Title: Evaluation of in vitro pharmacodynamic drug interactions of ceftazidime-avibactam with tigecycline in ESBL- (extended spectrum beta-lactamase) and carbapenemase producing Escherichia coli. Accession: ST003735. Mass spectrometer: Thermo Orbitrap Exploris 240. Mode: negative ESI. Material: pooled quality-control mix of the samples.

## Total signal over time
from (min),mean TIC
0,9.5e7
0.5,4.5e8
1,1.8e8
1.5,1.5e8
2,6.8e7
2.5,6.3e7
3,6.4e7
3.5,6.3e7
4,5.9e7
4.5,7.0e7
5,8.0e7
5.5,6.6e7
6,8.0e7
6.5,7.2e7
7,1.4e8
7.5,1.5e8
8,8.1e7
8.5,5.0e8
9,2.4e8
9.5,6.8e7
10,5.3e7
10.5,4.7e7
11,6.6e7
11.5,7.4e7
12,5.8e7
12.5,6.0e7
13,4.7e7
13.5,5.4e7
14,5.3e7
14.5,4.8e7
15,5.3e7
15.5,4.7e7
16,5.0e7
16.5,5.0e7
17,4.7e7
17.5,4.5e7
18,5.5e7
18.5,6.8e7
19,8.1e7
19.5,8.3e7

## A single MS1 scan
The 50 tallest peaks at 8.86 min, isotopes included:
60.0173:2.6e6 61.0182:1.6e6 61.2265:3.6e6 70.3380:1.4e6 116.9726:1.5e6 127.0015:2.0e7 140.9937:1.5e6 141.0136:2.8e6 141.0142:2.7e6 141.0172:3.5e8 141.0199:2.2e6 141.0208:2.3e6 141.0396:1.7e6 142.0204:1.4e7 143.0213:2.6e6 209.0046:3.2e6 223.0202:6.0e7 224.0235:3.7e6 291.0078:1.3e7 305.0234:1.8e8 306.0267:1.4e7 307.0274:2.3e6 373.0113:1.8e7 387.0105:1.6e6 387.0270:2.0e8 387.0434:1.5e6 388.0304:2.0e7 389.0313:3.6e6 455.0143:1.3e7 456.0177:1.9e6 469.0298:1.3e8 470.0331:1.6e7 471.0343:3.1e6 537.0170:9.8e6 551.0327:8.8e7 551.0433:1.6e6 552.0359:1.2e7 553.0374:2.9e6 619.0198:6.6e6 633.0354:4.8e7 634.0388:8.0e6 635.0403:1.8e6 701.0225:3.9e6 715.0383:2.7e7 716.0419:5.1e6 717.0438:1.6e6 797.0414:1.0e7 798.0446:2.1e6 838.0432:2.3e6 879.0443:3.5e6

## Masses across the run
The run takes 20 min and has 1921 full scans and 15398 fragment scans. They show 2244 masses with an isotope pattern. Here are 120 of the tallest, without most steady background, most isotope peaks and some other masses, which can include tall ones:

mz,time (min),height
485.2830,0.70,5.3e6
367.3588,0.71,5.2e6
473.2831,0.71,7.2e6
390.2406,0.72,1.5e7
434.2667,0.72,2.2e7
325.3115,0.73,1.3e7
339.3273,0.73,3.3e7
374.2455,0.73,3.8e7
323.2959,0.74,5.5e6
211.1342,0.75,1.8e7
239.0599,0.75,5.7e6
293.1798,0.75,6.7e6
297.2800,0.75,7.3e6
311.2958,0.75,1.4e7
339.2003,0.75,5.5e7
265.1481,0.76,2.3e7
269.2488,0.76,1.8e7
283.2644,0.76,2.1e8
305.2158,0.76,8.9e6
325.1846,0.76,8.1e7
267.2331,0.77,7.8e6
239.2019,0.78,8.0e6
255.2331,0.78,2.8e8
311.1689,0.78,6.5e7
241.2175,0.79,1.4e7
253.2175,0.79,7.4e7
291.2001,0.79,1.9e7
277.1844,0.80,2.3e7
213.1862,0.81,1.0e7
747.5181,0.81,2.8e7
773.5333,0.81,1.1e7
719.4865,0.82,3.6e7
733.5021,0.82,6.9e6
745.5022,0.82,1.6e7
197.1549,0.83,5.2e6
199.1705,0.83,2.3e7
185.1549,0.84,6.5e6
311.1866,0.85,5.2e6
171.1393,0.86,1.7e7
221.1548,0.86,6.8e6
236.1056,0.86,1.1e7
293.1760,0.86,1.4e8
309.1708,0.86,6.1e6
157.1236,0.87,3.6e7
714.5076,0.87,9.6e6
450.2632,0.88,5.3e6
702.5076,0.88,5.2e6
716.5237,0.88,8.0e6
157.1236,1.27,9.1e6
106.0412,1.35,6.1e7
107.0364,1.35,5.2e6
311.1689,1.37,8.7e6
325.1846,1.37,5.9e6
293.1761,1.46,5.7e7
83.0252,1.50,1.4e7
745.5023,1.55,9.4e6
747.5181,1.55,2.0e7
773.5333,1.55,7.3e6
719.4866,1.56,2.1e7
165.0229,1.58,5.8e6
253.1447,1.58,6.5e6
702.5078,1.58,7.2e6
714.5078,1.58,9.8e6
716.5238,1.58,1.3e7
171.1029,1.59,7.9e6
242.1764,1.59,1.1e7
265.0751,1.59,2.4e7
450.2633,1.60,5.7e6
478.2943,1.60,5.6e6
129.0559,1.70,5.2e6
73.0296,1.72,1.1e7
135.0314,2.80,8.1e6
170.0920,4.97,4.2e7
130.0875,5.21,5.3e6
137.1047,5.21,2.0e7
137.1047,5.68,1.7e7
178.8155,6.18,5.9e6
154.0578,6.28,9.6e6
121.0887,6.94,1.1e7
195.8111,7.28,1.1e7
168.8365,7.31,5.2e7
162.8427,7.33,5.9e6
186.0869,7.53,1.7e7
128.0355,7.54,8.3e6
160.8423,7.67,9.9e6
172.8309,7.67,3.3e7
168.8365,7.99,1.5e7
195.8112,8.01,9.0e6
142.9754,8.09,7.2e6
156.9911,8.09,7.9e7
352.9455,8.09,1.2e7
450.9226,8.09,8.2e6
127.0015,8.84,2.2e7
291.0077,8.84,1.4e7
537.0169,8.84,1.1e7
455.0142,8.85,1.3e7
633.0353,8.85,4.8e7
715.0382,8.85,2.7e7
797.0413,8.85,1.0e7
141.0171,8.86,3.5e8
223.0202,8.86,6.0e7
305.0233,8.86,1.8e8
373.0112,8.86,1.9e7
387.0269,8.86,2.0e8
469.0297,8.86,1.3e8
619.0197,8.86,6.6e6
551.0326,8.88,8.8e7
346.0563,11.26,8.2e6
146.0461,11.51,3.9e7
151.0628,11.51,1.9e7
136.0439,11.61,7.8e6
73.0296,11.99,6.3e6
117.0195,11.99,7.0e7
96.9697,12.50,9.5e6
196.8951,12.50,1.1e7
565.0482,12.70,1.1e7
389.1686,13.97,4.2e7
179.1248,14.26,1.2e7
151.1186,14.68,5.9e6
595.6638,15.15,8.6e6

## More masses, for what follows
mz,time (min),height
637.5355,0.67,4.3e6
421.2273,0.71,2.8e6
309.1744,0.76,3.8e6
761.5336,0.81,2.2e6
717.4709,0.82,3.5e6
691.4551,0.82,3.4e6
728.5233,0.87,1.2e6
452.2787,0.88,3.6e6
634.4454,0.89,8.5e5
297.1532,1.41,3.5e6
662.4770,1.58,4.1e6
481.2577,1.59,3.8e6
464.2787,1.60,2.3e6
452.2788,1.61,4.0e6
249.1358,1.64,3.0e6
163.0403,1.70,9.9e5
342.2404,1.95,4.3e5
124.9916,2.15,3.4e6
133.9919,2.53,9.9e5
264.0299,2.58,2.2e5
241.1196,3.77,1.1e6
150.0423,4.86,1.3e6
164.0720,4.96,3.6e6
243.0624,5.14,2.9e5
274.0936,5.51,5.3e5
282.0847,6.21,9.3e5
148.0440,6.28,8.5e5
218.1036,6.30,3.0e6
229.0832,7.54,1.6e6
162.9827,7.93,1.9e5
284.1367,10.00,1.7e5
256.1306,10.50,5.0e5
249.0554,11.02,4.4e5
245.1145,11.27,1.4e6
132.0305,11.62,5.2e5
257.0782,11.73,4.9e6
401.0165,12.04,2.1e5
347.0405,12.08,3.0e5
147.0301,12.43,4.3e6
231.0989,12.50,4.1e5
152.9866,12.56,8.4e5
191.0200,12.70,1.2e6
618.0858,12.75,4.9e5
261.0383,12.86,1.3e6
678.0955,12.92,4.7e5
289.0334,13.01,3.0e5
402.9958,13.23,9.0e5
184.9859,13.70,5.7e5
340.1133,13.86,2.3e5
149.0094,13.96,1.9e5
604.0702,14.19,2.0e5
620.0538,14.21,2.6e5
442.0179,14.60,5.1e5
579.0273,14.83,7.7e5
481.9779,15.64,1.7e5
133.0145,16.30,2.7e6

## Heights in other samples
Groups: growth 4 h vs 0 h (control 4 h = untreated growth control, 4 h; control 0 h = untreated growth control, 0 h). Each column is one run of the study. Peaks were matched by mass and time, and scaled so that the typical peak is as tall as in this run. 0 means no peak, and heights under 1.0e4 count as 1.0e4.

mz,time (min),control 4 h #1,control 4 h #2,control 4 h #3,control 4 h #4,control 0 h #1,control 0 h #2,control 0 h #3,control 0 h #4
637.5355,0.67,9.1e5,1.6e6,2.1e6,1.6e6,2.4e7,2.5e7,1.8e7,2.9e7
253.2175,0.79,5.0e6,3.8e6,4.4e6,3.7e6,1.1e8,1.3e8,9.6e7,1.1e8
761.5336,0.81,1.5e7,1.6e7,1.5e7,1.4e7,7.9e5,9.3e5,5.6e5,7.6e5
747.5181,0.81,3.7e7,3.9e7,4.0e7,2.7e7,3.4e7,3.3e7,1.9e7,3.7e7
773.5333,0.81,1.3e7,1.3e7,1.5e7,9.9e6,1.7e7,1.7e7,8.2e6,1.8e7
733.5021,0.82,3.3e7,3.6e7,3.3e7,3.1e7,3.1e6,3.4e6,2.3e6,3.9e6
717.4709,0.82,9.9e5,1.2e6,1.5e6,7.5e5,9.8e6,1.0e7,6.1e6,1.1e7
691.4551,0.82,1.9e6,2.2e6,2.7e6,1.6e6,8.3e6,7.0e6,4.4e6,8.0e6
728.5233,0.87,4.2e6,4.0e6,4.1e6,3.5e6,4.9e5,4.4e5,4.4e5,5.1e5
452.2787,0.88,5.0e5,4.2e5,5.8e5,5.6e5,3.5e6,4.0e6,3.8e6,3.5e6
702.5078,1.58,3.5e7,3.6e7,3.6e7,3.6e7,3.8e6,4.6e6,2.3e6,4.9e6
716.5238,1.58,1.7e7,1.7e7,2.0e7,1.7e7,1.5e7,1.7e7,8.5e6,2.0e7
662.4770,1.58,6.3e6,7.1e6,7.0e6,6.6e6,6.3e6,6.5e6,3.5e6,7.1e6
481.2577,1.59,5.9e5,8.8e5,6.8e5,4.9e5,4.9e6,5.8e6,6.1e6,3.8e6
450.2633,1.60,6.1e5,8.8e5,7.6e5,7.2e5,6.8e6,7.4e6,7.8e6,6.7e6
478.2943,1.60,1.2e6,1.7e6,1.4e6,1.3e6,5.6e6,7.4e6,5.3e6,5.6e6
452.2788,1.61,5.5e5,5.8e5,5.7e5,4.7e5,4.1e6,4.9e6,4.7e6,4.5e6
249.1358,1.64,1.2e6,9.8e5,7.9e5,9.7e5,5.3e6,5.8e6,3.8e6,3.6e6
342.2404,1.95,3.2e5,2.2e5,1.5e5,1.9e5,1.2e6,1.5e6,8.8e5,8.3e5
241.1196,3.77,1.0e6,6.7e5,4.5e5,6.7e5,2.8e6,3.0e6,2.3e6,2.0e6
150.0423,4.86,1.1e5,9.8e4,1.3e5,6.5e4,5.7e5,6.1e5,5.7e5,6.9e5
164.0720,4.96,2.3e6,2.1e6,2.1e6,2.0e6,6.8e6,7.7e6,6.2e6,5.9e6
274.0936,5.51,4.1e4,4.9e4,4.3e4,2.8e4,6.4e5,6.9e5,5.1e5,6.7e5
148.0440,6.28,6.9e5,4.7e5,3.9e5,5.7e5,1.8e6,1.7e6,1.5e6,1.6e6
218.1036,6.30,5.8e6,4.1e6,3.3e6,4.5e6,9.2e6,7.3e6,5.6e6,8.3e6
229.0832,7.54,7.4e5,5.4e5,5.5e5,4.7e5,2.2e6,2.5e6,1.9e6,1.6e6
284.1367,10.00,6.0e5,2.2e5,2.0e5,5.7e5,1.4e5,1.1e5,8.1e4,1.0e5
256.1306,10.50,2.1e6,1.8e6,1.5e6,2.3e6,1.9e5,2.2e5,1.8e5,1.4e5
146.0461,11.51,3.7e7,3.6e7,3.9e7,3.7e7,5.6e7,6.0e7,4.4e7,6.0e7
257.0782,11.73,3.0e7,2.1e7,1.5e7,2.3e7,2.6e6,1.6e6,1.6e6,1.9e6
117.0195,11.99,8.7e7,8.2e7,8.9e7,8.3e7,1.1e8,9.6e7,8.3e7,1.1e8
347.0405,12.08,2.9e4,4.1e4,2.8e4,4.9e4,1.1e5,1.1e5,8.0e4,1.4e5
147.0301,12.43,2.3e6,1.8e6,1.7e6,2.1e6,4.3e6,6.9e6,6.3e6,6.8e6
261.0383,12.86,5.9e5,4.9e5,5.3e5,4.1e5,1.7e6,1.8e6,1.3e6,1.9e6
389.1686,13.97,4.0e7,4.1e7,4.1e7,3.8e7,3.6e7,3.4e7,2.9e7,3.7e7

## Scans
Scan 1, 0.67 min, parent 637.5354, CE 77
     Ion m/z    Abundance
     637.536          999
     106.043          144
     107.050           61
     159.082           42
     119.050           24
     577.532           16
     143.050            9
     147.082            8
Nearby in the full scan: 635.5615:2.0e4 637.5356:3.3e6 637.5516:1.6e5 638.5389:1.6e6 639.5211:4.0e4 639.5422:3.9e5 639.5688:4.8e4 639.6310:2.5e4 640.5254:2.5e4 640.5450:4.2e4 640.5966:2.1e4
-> Likely 2-octaprenylphenol, CC(C)=CCCC(C)=CCCC(C)=CCCC(C)=CCCC(C)=CCCC(C)=CCCC(C)=CCCC(C)=CCc1ccccc1O (C46H70O, [M-H]-).
Annotated peaks: 637.536: C46H69O- (precursor) | 159.082: C11H11O- (*CC(C)=CCc1ccccc1O) | 147.082: C10H11O- (*C(C)=CCc1ccccc1O) | 143.050: C10H7O- | 119.050: C8H7O- | 107.050: C7H7O- (*Cc1ccccc1O) | 106.043: C7H6O-•
Structure candidates for C46H70O [M-H]-, most likely first: 2-octaprenylphenol, CC(C)=CCCC(C)=CCCC(C)=CCCC(C)=CCCC(C)=CCCC(C)=CCCC(C)=CCCC(C)=CCc1ccccc1O 0.72 | none of these 0.28

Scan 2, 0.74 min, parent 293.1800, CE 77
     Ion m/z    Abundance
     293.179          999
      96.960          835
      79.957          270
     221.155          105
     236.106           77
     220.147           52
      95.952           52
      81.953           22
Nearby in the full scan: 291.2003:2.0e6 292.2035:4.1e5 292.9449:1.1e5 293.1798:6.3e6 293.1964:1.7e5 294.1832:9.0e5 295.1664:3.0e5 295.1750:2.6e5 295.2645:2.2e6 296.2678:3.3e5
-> Tentatively Myristyl sulfate, CCCCCCCCCCCCCCOS(=O)(=O)O or a related isomer (C14H30O4S, [M-H]-).
Annotated peaks: 293.179: C14H29O4S- (precursor) | 221.155: C14H21O2- | 96.960: HO4S-

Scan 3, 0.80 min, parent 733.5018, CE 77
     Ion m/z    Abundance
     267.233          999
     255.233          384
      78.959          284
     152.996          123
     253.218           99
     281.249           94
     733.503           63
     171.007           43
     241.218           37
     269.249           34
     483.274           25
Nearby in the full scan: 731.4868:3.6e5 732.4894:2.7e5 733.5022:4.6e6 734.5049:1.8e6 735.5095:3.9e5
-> Fragments are those of a phosphatidylglycerol (or its isomer BMP). Mass fits PG 16:0_17:1, C39H75O10P, as [M-H]-.
Annotated peaks: 733.503: C39H74O10P- (precursor) | 281.249: C18H33O2- | 267.233: C17H31O2- | 255.233: C16H31O2- | 253.218: C16H29O2- | 171.007: C3H8O6P- | 152.996: C3H6O5P- | 78.959: O3P-

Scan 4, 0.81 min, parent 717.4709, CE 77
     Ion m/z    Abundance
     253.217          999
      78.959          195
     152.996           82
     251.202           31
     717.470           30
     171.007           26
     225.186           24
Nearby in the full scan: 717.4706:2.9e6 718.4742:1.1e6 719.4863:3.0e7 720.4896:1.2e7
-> [M-H]- of PG 16:1_16:1, C38H71O10P (rule-based lipid annotation). Double-bond positions are not determined.
Annotated peaks: 717.470: C38H70O10P- (precursor) | 253.217: C16H29O2- | 152.996: C3H6O5P- | 78.959: O3P-

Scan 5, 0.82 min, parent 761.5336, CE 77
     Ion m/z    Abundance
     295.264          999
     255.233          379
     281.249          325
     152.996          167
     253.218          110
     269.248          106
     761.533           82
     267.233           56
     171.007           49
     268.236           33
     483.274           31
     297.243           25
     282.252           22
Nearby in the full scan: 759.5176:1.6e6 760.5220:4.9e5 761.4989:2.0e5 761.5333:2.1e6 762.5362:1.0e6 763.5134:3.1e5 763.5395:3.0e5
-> PG 16:0_19:1, C41H79O10P, [M-H]-; phosphatidylglycerol (or its isomer BMP) by its class-specific fragments. Double-bond positions are not determined.
Annotated peaks: 761.533: C41H78O10P- (precursor) | 295.264: C19H35O2- | 281.249: C18H33O2- | 269.248: C17H33O2- | 267.233: C17H31O2- | 255.233: C16H31O2- | 253.218: C16H29O2- | 171.007: C3H8O6P- | 152.996: C3H6O5P-

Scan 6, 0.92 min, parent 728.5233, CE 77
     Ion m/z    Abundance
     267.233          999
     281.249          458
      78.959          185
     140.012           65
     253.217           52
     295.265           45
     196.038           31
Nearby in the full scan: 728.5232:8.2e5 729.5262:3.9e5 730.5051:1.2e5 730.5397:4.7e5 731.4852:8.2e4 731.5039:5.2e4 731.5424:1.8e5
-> phosphatidylethanolamine; PE 17:1_18:1; C40H76NO8P; [M-H]-. Chain lengths come from the fragments; sn-positions and double-bond positions are open.
Annotated peaks: 295.265: C19H35O2- | 281.249: C18H33O2- | 267.233: C17H31O2- | 140.012: C2H7NO4P- | 78.959: O3P-

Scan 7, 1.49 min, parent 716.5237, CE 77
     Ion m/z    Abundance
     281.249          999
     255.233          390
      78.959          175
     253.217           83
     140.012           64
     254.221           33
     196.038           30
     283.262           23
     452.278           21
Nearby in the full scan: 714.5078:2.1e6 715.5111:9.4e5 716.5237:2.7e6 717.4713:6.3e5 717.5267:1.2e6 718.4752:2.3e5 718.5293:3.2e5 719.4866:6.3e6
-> Lipid: PE 16:0_18:1 (C39H76NO8P, [M-H]-).
Annotated peaks: 281.249: C18H33O2- | 255.233: C16H31O2- | 253.217: C16H29O2- | 140.012: C2H7NO4P- | 78.959: O3P-

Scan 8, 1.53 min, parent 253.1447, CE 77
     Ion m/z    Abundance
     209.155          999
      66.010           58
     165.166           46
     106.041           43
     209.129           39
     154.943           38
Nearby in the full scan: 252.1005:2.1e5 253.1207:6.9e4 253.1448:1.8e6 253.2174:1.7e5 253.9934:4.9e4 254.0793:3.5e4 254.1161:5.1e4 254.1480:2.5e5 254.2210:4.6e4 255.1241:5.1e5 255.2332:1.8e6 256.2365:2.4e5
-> Tentatively C=C1C(=O)OC(CCCCCCCC)C1C(=O)O (C14H22O4, [M-H]-).
Annotated peaks: 209.155: C13H21O2- | 165.166: C12H21-
Structure candidates for C14H22O4 [M-H]-, most likely first: C=C1C(=O)OC(CCCCCCCC)C1C(=O)O 0.60 | none of these 0.40

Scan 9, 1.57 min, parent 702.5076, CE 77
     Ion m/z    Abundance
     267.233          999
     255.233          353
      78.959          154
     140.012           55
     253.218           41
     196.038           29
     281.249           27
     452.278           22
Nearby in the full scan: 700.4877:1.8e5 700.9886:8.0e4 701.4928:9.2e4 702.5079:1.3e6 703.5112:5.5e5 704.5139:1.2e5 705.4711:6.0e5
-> PE 16:0_17:1, C38H74NO8P, [M-H]-; phosphatidylethanolamine by its class-specific fragments. Chain lengths come from the fragments; sn-positions and double-bond positions are open.
Annotated peaks: 267.233: C17H31O2- | 255.233: C16H31O2- | 253.218: C16H29O2- | 140.012: C2H7NO4P- | 78.959: O3P-

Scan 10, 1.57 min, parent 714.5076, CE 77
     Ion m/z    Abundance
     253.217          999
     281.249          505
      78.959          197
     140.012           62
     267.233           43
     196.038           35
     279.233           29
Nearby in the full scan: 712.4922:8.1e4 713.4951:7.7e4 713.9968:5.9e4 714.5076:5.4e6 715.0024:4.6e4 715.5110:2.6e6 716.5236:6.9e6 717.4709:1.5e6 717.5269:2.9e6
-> phosphatidylethanolamine; PE 16:1_18:1; C39H74NO8P; [M-H]-. Double-bond positions are not determined.
Annotated peaks: 281.249: C18H33O2- | 267.233: C17H31O2- | 253.217: C16H29O2- | 140.012: C2H7NO4P- | 78.959: O3P-

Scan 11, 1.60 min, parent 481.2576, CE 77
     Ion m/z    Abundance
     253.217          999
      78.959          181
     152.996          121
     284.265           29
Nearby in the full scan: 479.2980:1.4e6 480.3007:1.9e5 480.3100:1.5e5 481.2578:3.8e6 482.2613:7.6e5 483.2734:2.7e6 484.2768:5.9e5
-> Likely the lipid LPG 16:1 (C22H43O9P, [M-H]-).
Annotated peaks: 253.217: C16H29O2- | 152.996: C3H6O5P- | 78.959: O3P-

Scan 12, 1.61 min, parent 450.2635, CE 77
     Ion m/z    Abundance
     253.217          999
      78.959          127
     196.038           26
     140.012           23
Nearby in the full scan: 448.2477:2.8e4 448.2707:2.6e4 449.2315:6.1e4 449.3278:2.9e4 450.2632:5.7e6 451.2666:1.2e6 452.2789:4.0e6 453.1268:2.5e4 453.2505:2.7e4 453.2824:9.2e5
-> LPE 16:1, C21H42NO7P, [M-H]-; lysophosphatidylethanolamine by its class-specific fragments. Double-bond position and branching are not determined.
Annotated peaks: 253.217: C16H29O2- | 78.959: O3P-

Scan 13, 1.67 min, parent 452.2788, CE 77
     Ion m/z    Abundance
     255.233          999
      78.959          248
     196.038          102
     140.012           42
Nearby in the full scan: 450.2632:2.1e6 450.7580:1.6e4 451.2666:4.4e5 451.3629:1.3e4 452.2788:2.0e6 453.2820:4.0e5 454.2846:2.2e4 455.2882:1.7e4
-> [M-H]- of LPE 16:0, C21H44NO7P (rule-based lipid annotation).
Annotated peaks: 255.233: C16H31O2- | 196.038: C5H11NO5P- | 140.012: C2H7NO4P- | 78.959: O3P-

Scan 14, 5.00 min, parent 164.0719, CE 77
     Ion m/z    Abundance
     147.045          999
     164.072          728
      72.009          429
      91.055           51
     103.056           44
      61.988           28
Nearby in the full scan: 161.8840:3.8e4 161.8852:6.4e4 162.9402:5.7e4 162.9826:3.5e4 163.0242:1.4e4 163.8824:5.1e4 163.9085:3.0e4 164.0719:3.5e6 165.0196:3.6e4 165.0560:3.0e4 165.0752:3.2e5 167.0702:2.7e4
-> Phenylalanine, NC(Cc1ccccc1)C(=O)O; C9H11NO2, [M-H]-. No standard was run.
Annotated peaks: 164.072: C9H10NO2- (precursor) | 147.045: C9H7O2- | 103.056: C8H7- | 91.055: C7H7- (*Cc1ccccc1) | 72.009: C2H2NO2-
Structure candidates for C9H11NO2 [M-H]-, most likely first: Phenylalanine, NC(Cc1ccccc1)C(=O)O 0.97 | none of these 0.03

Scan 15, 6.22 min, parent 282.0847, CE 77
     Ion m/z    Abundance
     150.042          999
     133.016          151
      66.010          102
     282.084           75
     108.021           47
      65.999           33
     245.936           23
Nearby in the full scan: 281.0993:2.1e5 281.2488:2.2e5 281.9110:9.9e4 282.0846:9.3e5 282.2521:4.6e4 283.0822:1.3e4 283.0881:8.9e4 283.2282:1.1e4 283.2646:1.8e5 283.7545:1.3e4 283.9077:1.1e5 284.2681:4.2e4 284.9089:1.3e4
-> Likely Guanosine, Nc1nc2c(ncn2C2OC(CO)C(O)C2O)c(=O)[nH]1 (C10H13N5O5, [M-H]-).
Annotated peaks: 282.084: C10H12N5O5- (precursor) | 150.042: C5H4N5O- (*n1cnc2c(=O)[nH]c(N)nc21) | 108.021: C4H2N3O-
Structure candidates for C10H13N5O5 [M-H]-, most likely first: Guanosine, Nc1nc2c(ncn2C2OC(CO)C(O)C2O)c(=O)[nH]1 0.83 | none of these 0.17

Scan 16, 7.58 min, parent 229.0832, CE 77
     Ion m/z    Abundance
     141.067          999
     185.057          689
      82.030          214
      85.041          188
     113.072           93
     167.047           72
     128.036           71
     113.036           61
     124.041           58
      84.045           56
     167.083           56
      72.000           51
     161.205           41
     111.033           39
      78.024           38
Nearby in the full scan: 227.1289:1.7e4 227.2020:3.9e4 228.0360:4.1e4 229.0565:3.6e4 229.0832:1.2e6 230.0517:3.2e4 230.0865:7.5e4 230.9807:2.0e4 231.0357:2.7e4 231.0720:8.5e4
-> Likely CC(O)C(NC(=O)C1CCC(=O)N1)C(=O)O or a close isomer (C9H14N2O5, [M-H]-).
Annotated peaks: 185.057: C7H9N2O4- | 167.083: C8H11N2O2- | 167.047: C7H7N2O3- | 141.067: C6H9N2O2- | 128.036: C5H6NO3- | 124.041: C6H6NO2- | 113.072: C5H9N2O- | 113.036: C4H5N2O2- | 85.041: C3H5N2O- | 84.045: C4H6NO- | 82.030: C4H4NO-

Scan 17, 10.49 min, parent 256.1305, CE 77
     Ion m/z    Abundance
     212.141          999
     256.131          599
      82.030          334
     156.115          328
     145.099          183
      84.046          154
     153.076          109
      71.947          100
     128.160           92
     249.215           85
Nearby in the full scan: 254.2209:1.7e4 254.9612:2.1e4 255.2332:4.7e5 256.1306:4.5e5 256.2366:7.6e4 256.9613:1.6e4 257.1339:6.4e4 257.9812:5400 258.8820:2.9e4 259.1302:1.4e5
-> Tentatively PyroGlu-Lys, NCCCCC(NC(=O)C1CCC(=O)N1)C(=O)O or a related isomer (C11H19N3O4, [M-H]-).
Annotated peaks: 256.131: C11H18N3O4- (precursor) | 212.141: C10H18N3O2- | 156.115: C7H14N3O- | 145.099: C6H13N2O2- | 84.046: C4H6NO- | 82.030: C4H4NO-

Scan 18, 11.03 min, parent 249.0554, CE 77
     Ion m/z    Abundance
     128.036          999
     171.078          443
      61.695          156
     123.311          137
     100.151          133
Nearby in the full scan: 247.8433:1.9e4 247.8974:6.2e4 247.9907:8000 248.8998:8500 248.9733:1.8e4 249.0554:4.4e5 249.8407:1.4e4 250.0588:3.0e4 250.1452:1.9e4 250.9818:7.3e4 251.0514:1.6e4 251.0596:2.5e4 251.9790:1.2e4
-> Likely gamma-Glutamylcysteine, NC(CCC(=O)NC(CS)C(=O)O)C(=O)O (C8H14N2O5S, [M-H]-).
Annotated peaks: 171.078: C7H11N2O3- | 128.036: C5H6NO3- (*C(=O)CCC(N)C(=O)O)
Structure candidates for C8H14N2O5S [M-H]-, most likely first: gamma-Glutamylcysteine, NC(CCC(=O)NC(CS)C(=O)O)C(=O)O 0.80 | none of these 0.20

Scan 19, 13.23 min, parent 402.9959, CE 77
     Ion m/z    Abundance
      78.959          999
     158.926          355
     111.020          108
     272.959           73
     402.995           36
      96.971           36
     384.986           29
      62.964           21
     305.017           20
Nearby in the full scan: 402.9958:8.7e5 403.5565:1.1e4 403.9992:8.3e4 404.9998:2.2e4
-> Level 2: Uridine 5'-diphosphate | C9H14N2O12P2 | [M-H]- | O=c1ccn(C2OC(COP(=O)(O)OP(=O)(O)O)C(O)C2O)c(=O)[nH]1.
Annotated peaks: 402.995: C9H13N2O12P2- (precursor) | 111.020: C4H3N2O2- (*n1ccc(=O)[nH]c1=O) | 96.971: H2O4P- dihydrogen phosphate | 78.959: O3P- metaphosphate

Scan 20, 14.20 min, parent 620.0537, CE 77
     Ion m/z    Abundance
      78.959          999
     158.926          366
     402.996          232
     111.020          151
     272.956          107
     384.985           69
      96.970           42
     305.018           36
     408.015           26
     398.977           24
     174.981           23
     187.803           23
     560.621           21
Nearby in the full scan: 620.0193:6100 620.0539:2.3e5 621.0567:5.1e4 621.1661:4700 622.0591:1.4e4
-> Tentatively CC(=O)NC1C(OP(=O)(O)OP(=O)(O)OCC2OC(n3ccc(=O)[nH]c3=O)C(O)C2O)OC(C(=O)O)C(O)C1O (C17H25N3O18P2, [M-H]-).
Annotated peaks: 402.996: C9H13N2O12P2- | 111.020: C4H3N2O2- | 96.970: H2O4P- | 78.959: O3P-
Structure candidates for C17H25N3O18P2 [M-H]-, most likely first: CC(=O)NC1C(OP(=O)(O)OP(=O)(O)OCC2OC(n3ccc(=O)[nH]c3=O)C(O)C2O)OC(C(=O)O)C(O)C1O 0.69 | CC(=O)NC1C(O)OC(C(=O)OP(=O)(O)OP(=O)(O)OCC2OC(n3ccc(=O)[nH]c3=O)C(O)C2O)C(O)C1O 0.05 | CC(=O)NC1C(O)OC(C(=O)OC2C(COP(=O)(O)OP(=O)(O)O)OC(n3ccc(=O)[nH]c3=O)C2O)C(O)C1O 0.04 | none of these 0.22

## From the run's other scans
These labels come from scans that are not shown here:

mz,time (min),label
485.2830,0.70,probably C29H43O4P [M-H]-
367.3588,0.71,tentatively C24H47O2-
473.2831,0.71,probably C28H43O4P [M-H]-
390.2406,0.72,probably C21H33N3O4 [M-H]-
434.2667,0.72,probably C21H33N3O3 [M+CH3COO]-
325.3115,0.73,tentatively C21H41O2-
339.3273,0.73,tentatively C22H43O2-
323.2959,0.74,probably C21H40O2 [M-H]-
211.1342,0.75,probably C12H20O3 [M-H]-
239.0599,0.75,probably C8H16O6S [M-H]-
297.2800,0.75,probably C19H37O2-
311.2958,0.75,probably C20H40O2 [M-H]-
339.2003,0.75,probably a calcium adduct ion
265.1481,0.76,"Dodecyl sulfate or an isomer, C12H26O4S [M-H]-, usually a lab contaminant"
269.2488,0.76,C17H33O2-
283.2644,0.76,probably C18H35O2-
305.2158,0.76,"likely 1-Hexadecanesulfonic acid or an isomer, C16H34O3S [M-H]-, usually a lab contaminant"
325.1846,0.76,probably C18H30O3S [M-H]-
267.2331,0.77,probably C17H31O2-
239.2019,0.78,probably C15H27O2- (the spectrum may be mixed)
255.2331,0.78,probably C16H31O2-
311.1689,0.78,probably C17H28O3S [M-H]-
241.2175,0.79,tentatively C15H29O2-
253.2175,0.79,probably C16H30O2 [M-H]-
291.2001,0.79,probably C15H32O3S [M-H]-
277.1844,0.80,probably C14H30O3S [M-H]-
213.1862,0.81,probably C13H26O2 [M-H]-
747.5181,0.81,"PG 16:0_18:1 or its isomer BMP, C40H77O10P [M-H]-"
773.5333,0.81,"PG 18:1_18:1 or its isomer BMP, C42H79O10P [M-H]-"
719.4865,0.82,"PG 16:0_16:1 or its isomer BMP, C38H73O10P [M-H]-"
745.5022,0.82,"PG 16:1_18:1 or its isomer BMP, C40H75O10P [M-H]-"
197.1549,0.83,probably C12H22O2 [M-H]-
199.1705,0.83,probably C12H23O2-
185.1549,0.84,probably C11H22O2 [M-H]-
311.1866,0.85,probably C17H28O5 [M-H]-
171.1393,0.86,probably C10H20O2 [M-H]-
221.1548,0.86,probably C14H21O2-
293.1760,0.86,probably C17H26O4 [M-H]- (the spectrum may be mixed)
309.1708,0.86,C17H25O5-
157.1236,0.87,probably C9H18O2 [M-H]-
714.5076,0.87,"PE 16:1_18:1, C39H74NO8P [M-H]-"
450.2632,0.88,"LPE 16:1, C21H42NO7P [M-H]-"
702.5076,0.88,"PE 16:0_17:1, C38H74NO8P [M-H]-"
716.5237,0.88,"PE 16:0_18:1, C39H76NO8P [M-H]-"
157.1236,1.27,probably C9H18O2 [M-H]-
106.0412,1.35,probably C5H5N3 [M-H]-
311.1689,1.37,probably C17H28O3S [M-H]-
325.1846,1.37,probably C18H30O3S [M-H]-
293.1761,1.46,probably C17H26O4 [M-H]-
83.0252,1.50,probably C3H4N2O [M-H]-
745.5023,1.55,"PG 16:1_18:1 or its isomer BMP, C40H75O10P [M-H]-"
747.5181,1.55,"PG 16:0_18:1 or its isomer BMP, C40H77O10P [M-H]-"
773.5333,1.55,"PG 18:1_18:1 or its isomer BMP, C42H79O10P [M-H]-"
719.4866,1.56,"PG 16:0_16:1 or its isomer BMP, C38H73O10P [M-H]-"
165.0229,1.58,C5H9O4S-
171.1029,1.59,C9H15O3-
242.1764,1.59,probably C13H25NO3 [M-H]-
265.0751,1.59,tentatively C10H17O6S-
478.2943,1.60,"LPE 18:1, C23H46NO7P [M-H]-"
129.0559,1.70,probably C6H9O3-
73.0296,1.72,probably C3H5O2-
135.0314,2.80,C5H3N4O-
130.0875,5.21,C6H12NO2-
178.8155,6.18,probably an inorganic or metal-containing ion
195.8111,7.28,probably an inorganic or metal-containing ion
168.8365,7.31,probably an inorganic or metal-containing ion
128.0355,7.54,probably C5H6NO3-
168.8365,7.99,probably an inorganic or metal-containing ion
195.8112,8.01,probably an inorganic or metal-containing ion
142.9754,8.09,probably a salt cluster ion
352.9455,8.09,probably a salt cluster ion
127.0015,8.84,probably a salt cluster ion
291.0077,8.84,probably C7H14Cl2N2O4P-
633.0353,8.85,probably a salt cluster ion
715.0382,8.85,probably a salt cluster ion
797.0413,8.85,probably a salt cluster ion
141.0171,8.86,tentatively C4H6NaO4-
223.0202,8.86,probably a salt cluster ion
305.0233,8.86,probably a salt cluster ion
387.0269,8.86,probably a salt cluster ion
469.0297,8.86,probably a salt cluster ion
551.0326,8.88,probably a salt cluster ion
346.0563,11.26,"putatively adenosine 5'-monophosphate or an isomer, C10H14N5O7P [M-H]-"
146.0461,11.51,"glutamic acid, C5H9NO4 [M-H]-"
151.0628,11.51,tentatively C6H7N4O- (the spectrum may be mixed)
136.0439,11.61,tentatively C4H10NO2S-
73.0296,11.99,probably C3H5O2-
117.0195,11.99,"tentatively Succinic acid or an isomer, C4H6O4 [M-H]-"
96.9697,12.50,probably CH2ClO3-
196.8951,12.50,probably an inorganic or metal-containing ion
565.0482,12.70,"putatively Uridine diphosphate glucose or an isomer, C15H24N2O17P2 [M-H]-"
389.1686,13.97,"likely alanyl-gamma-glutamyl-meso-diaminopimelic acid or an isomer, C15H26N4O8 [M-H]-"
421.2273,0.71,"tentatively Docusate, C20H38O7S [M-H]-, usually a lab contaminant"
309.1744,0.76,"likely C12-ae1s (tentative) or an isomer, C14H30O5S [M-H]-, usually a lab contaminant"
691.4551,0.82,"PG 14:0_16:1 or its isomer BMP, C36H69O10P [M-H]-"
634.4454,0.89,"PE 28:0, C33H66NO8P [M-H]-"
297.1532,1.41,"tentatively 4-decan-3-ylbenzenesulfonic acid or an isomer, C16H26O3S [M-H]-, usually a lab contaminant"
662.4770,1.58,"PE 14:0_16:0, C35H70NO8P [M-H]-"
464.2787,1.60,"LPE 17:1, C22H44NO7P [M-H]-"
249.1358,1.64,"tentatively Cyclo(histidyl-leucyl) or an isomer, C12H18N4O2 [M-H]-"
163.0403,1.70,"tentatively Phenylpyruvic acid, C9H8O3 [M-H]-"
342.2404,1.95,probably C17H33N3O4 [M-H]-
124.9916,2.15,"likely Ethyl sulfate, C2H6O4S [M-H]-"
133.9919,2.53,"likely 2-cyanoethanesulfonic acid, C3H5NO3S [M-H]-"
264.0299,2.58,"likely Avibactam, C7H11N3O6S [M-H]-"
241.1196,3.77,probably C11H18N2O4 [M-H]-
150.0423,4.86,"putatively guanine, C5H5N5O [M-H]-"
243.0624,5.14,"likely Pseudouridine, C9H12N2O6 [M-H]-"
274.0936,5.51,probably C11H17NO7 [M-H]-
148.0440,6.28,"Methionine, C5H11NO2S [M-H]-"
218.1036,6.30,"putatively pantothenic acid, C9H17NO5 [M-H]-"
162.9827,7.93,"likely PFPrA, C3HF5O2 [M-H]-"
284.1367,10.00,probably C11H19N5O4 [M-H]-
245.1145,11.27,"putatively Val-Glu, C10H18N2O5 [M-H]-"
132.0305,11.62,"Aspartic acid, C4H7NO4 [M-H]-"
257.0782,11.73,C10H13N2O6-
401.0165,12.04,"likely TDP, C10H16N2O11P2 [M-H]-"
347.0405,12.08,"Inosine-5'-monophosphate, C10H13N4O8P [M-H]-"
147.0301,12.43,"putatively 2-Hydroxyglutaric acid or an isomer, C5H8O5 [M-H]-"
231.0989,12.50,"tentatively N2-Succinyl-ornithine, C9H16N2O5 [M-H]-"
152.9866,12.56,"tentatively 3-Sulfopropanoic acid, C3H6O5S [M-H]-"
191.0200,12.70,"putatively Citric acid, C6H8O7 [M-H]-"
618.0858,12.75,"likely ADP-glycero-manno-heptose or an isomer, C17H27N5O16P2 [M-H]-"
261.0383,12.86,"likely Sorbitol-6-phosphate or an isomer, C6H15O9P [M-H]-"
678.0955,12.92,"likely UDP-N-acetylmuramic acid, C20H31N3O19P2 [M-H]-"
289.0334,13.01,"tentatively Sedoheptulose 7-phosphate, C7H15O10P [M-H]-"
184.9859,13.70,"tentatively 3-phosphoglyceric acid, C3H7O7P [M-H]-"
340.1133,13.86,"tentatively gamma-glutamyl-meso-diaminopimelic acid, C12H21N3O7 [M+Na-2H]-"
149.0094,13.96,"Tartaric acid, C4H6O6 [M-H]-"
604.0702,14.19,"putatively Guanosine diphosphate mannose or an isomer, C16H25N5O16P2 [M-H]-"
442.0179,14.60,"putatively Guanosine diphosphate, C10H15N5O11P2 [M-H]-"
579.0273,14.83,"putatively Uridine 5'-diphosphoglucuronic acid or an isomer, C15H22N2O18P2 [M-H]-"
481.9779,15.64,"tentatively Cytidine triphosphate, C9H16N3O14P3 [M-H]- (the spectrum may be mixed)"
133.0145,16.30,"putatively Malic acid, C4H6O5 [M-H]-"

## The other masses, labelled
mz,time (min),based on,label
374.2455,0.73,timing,probably [M-H]- of the molecule that gives 434.2667 (C21H33N3O3)
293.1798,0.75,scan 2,"tentatively Myristyl sulfate or an isomer, C14H30O4S [M-H]-, usually a lab contaminant"
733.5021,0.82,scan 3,"PG 16:0_17:1 or its isomer BMP, C39H75O10P [M-H]-"
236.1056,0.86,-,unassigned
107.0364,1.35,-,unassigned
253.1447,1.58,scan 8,"tentatively C=C1C(=O)OC(CCCCCCCC)C1C(=O)O, C14H22O4 [M-H]-"
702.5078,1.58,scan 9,"PE 16:0_17:1, C38H74NO8P [M-H]-"
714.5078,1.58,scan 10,"PE 16:1_18:1, C39H74NO8P [M-H]-"
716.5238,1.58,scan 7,"PE 16:0_18:1, C39H76NO8P [M-H]-"
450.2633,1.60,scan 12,"LPE 16:1, C21H42NO7P [M-H]-"
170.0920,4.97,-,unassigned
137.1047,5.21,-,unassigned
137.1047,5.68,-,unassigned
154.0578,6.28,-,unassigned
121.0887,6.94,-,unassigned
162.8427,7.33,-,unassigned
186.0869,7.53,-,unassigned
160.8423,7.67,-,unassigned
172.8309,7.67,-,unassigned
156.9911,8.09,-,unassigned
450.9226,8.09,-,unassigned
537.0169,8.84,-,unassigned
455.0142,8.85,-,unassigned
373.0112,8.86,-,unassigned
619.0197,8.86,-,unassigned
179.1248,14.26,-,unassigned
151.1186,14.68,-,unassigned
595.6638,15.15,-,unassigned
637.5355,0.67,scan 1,"likely 2-octaprenylphenol, C46H70O [M-H]-"
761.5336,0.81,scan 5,"PG 16:0_19:1 or its isomer BMP, C41H79O10P [M-H]-"
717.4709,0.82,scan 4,"PG 16:1_16:1 or its isomer BMP, C38H71O10P [M-H]-"
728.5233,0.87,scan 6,"PE 17:1_18:1, C40H76NO8P [M-H]-"
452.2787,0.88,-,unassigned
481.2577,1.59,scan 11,"likely LPG 16:1, C22H43O9P [M-H]-"
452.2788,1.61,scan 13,"LPE 16:0, C21H44NO7P [M-H]-"
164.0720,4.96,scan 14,"Phenylalanine, C9H11NO2 [M-H]-"
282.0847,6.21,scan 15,"likely Guanosine, C10H13N5O5 [M-H]-"
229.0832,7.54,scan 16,"likely CC(O)C(NC(=O)C1CCC(=O)N1)C(=O)O or an isomer, C9H14N2O5 [M-H]-"
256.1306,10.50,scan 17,"tentatively PyroGlu-Lys or an isomer, C11H19N3O4 [M-H]-"
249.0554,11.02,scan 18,"likely gamma-Glutamylcysteine, C8H14N2O5S [M-H]-"
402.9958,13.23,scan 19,"putatively Uridine 5'-diphosphate, C9H14N2O12P2 [M-H]-"
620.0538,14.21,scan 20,"tentatively CC(=O)NC1C(OP(=O)(O)OP(=O)(O)OCC2OC(n3ccc(=O)[nH]c3=O)C(O)C2O)OC(C(=O)O)C(O)C1O, C17H25N3O18P2 [M-H]-"

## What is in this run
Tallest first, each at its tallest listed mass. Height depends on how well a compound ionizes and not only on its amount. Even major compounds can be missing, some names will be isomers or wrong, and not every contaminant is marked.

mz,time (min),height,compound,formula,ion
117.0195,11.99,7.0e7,tentatively Succinic acid or an isomer,C4H6O4,[M-H]-
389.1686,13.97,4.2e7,likely alanyl-gamma-glutamyl-meso-diaminopimelic acid or an isomer,C15H26N4O8,[M-H]-
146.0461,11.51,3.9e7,glutamic acid,C5H9NO4,[M-H]-
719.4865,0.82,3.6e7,PG 16:0_16:1 or its isomer BMP,C38H73O10P,[M-H]-
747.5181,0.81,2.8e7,PG 16:0_18:1 or its isomer BMP,C40H77O10P,[M-H]-
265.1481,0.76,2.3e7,"Dodecyl sulfate or an isomer, usually a lab contaminant",C12H26O4S,[M-H]-
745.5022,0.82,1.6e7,PG 16:1_18:1 or its isomer BMP,C40H75O10P,[M-H]-
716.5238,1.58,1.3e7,PE 16:0_18:1,C39H76NO8P,[M-H]-
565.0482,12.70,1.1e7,putatively Uridine diphosphate glucose or an isomer,C15H24N2O17P2,[M-H]-
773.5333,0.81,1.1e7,PG 18:1_18:1 or its isomer BMP,C42H79O10P,[M-H]-
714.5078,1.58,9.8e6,PE 16:1_18:1,C39H74NO8P,[M-H]-
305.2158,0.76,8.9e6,"likely 1-Hexadecanesulfonic acid or an isomer, usually a lab contaminant",C16H34O3S,[M-H]-
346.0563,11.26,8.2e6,putatively adenosine 5'-monophosphate or an isomer,C10H14N5O7P,[M-H]-
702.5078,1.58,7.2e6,PE 16:0_17:1,C38H74NO8P,[M-H]-
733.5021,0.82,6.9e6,PG 16:0_17:1 or its isomer BMP,C39H75O10P,[M-H]-
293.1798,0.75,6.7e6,"tentatively Myristyl sulfate or an isomer, usually a lab contaminant",C14H30O4S,[M-H]-
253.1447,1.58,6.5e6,tentatively C=C1C(=O)OC(CCCCCCCC)C1C(=O)O,C14H22O4,[M-H]-
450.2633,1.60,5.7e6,LPE 16:1,C21H42NO7P,[M-H]-
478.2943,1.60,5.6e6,LPE 18:1,C23H46NO7P,[M-H]-
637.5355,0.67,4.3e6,likely 2-octaprenylphenol,C46H70O,[M-H]-
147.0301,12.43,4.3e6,putatively 2-Hydroxyglutaric acid or an isomer,C5H8O5,[M-H]-
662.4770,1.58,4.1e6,PE 14:0_16:0,C35H70NO8P,[M-H]-
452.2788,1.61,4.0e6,LPE 16:0,C21H44NO7P,[M-H]-
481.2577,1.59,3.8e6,likely LPG 16:1,C22H43O9P,[M-H]-
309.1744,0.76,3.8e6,"likely C12-ae1s (tentative) or an isomer, usually a lab contaminant",C14H30O5S,[M-H]-
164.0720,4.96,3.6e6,Phenylalanine,C9H11NO2,[M-H]-
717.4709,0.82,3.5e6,PG 16:1_16:1 or its isomer BMP,C38H71O10P,[M-H]-
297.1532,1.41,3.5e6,"tentatively 4-decan-3-ylbenzenesulfonic acid or an isomer, usually a lab contaminant",C16H26O3S,[M-H]-
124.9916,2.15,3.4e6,likely Ethyl sulfate,C2H6O4S,[M-H]-
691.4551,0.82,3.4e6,PG 14:0_16:1 or its isomer BMP,C36H69O10P,[M-H]-
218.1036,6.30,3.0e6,putatively pantothenic acid,C9H17NO5,[M-H]-
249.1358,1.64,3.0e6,tentatively Cyclo(histidyl-leucyl) or an isomer,C12H18N4O2,[M-H]-
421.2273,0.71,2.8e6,"tentatively Docusate, usually a lab contaminant",C20H38O7S,[M-H]-
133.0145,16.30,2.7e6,putatively Malic acid,C4H6O5,[M-H]-
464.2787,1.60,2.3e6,LPE 17:1,C22H44NO7P,[M-H]-
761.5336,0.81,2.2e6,PG 16:0_19:1 or its isomer BMP,C41H79O10P,[M-H]-
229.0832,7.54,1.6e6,likely CC(O)C(NC(=O)C1CCC(=O)N1)C(=O)O or an isomer,C9H14N2O5,[M-H]-
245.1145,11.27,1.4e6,putatively Val-Glu,C10H18N2O5,[M-H]-
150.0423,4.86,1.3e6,putatively guanine,C5H5N5O,[M-H]-
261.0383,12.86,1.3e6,likely Sorbitol-6-phosphate or an isomer,C6H15O9P,[M-H]-
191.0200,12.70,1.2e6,putatively Citric acid,C6H8O7,[M-H]-
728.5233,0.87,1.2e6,PE 17:1_18:1,C40H76NO8P,[M-H]-
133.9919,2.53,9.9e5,likely 2-cyanoethanesulfonic acid,C3H5NO3S,[M-H]-
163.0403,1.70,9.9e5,tentatively Phenylpyruvic acid,C9H8O3,[M-H]-
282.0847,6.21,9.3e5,likely Guanosine,C10H13N5O5,[M-H]-
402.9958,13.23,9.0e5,putatively Uridine 5'-diphosphate,C9H14N2O12P2,[M-H]-
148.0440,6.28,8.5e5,Methionine,C5H11NO2S,[M-H]-
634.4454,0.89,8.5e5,PE 28:0,C33H66NO8P,[M-H]-
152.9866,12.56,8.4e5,tentatively 3-Sulfopropanoic acid,C3H6O5S,[M-H]-
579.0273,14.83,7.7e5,putatively Uridine 5'-diphosphoglucuronic acid or an isomer,C15H22N2O18P2,[M-H]-
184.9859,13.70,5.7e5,tentatively 3-phosphoglyceric acid,C3H7O7P,[M-H]-
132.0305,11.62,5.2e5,Aspartic acid,C4H7NO4,[M-H]-
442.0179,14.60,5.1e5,putatively Guanosine diphosphate,C10H15N5O11P2,[M-H]-
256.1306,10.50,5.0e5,tentatively PyroGlu-Lys or an isomer,C11H19N3O4,[M-H]-
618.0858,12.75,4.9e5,likely ADP-glycero-manno-heptose or an isomer,C17H27N5O16P2,[M-H]-
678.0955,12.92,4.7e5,likely UDP-N-acetylmuramic acid,C20H31N3O19P2,[M-H]-
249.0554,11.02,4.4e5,likely gamma-Glutamylcysteine,C8H14N2O5S,[M-H]-
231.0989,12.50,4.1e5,tentatively N2-Succinyl-ornithine,C9H16N2O5,[M-H]-
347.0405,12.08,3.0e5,Inosine-5'-monophosphate,C10H13N4O8P,[M-H]-
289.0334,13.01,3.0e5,tentatively Sedoheptulose 7-phosphate,C7H15O10P,[M-H]-
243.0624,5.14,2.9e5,likely Pseudouridine,C9H12N2O6,[M-H]-
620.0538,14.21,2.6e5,tentatively CC(=O)NC1C(OP(=O)(O)OP(=O)(O)OCC2OC(n3ccc(=O)[nH]c3=O)C(O)C2O)OC(C(=O)O)C(O)C1O,C17H25N3O18P2,[M-H]-
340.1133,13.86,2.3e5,tentatively gamma-glutamyl-meso-diaminopimelic acid,C12H21N3O7,[M+Na-2H]-
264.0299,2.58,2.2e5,likely Avibactam,C7H11N3O6S,[M-H]-
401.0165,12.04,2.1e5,likely TDP,C10H16N2O11P2,[M-H]-
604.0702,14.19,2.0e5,putatively Guanosine diphosphate mannose or an isomer,C16H25N5O16P2,[M-H]-
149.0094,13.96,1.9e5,Tartaric acid,C4H6O6,[M-H]-
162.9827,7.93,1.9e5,likely PFPrA,C3HF5O2,[M-H]-
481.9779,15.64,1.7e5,tentatively Cytidine triphosphate (the spectrum may be mixed),C9H16N3O14P3,[M-H]-

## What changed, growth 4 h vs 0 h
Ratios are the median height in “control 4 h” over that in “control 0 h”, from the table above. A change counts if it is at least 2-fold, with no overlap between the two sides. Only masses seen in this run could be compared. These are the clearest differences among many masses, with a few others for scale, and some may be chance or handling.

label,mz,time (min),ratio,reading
"PG 16:0_19:1 or its isomer BMP, C41H79O10P [M-H]-",761.5336,0.81,19,higher in control 4 h
C10H13N2O6-,257.0782,11.73,13,higher in control 4 h
"tentatively PyroGlu-Lys or an isomer, C11H19N3O4 [M-H]-",256.1306,10.50,11,higher in control 4 h
"PG 16:0_17:1 or its isomer BMP, C39H75O10P [M-H]-",733.5021,0.82,10,higher in control 4 h
"PE 17:1_18:1, C40H76NO8P [M-H]-",728.5233,0.87,8.7,higher in control 4 h
"PE 16:0_17:1, C38H74NO8P [M-H]-",702.5078,1.58,8.6,higher in control 4 h
probably C11H19N5O4 [M-H]-,284.1367,10.00,3.8,higher in control 4 h
"likely alanyl-gamma-glutamyl-meso-diaminopimelic acid or an isomer, C15H26N4O8 [M-H]-",389.1686,13.97,1.2,no clear change
"PG 16:0_18:1 or its isomer BMP, C40H77O10P [M-H]-",747.5181,0.81,1.1,no clear change
"PE 16:0_18:1, C39H76NO8P [M-H]-",716.5238,1.58,1.1,no clear change
"PE 14:0_16:0, C35H70NO8P [M-H]-",662.4770,1.58,1.1,no clear change
"tentatively Succinic acid or an isomer, C4H6O4 [M-H]-",117.0195,11.99,0.83,no clear change
"PG 18:1_18:1 or its isomer BMP, C42H79O10P [M-H]-",773.5333,0.81,0.76,no clear change
"glutamic acid, C5H9NO4 [M-H]-",146.0461,11.51,0.64,no clear change
"putatively pantothenic acid, C9H17NO5 [M-H]-",218.1036,6.30,0.55,no clear change
"Phenylalanine, C9H11NO2 [M-H]-",164.0720,4.96,0.32,lower in control 4 h
"Inosine-5'-monophosphate, C10H13N4O8P [M-H]-",347.0405,12.08,0.32,lower in control 4 h
"Methionine, C5H11NO2S [M-H]-",148.0440,6.28,0.32,lower in control 4 h
"putatively 2-Hydroxyglutaric acid or an isomer, C5H8O5 [M-H]-",147.0301,12.43,0.3,lower in control 4 h
"likely Sorbitol-6-phosphate or an isomer, C6H15O9P [M-H]-",261.0383,12.86,0.29,lower in control 4 h
"PG 14:0_16:1 or its isomer BMP, C36H69O10P [M-H]-",691.4551,0.82,0.27,lower in control 4 h
"likely CC(O)C(NC(=O)C1CCC(=O)N1)C(=O)O or an isomer, C9H14N2O5 [M-H]-",229.0832,7.54,0.27,lower in control 4 h
probably C11H18N2O4 [M-H]-,241.1196,3.77,0.26,lower in control 4 h
"LPE 18:1, C23H46NO7P [M-H]-",478.2943,1.60,0.24,lower in control 4 h
"tentatively Cyclo(histidyl-leucyl) or an isomer, C12H18N4O2 [M-H]-",249.1358,1.64,0.21,lower in control 4 h
probably C17H33N3O4 [M-H]-,342.2404,1.95,0.2,lower in control 4 h
"putatively guanine, C5H5N5O [M-H]-",150.0423,4.86,0.18,lower in control 4 h
unassigned,452.2787,0.88,0.15,lower in control 4 h
"LPE 16:0, C21H44NO7P [M-H]-",452.2788,1.61,0.12,lower in control 4 h
"likely LPG 16:1, C22H43O9P [M-H]-",481.2577,1.59,0.12,lower in control 4 h
"PG 16:1_16:1 or its isomer BMP, C38H71O10P [M-H]-",717.4709,0.82,0.11,lower in control 4 h
"LPE 16:1, C21H42NO7P [M-H]-",450.2633,1.60,0.1,lower in control 4 h
"likely 2-octaprenylphenol, C46H70O [M-H]-",637.5355,0.67,0.065,lower in control 4 h
probably C11H17NO7 [M-H]-,274.0936,5.51,0.064,lower in control 4 h
probably C16H30O2 [M-H]-,253.2175,0.79,0.037,lower in control 4 h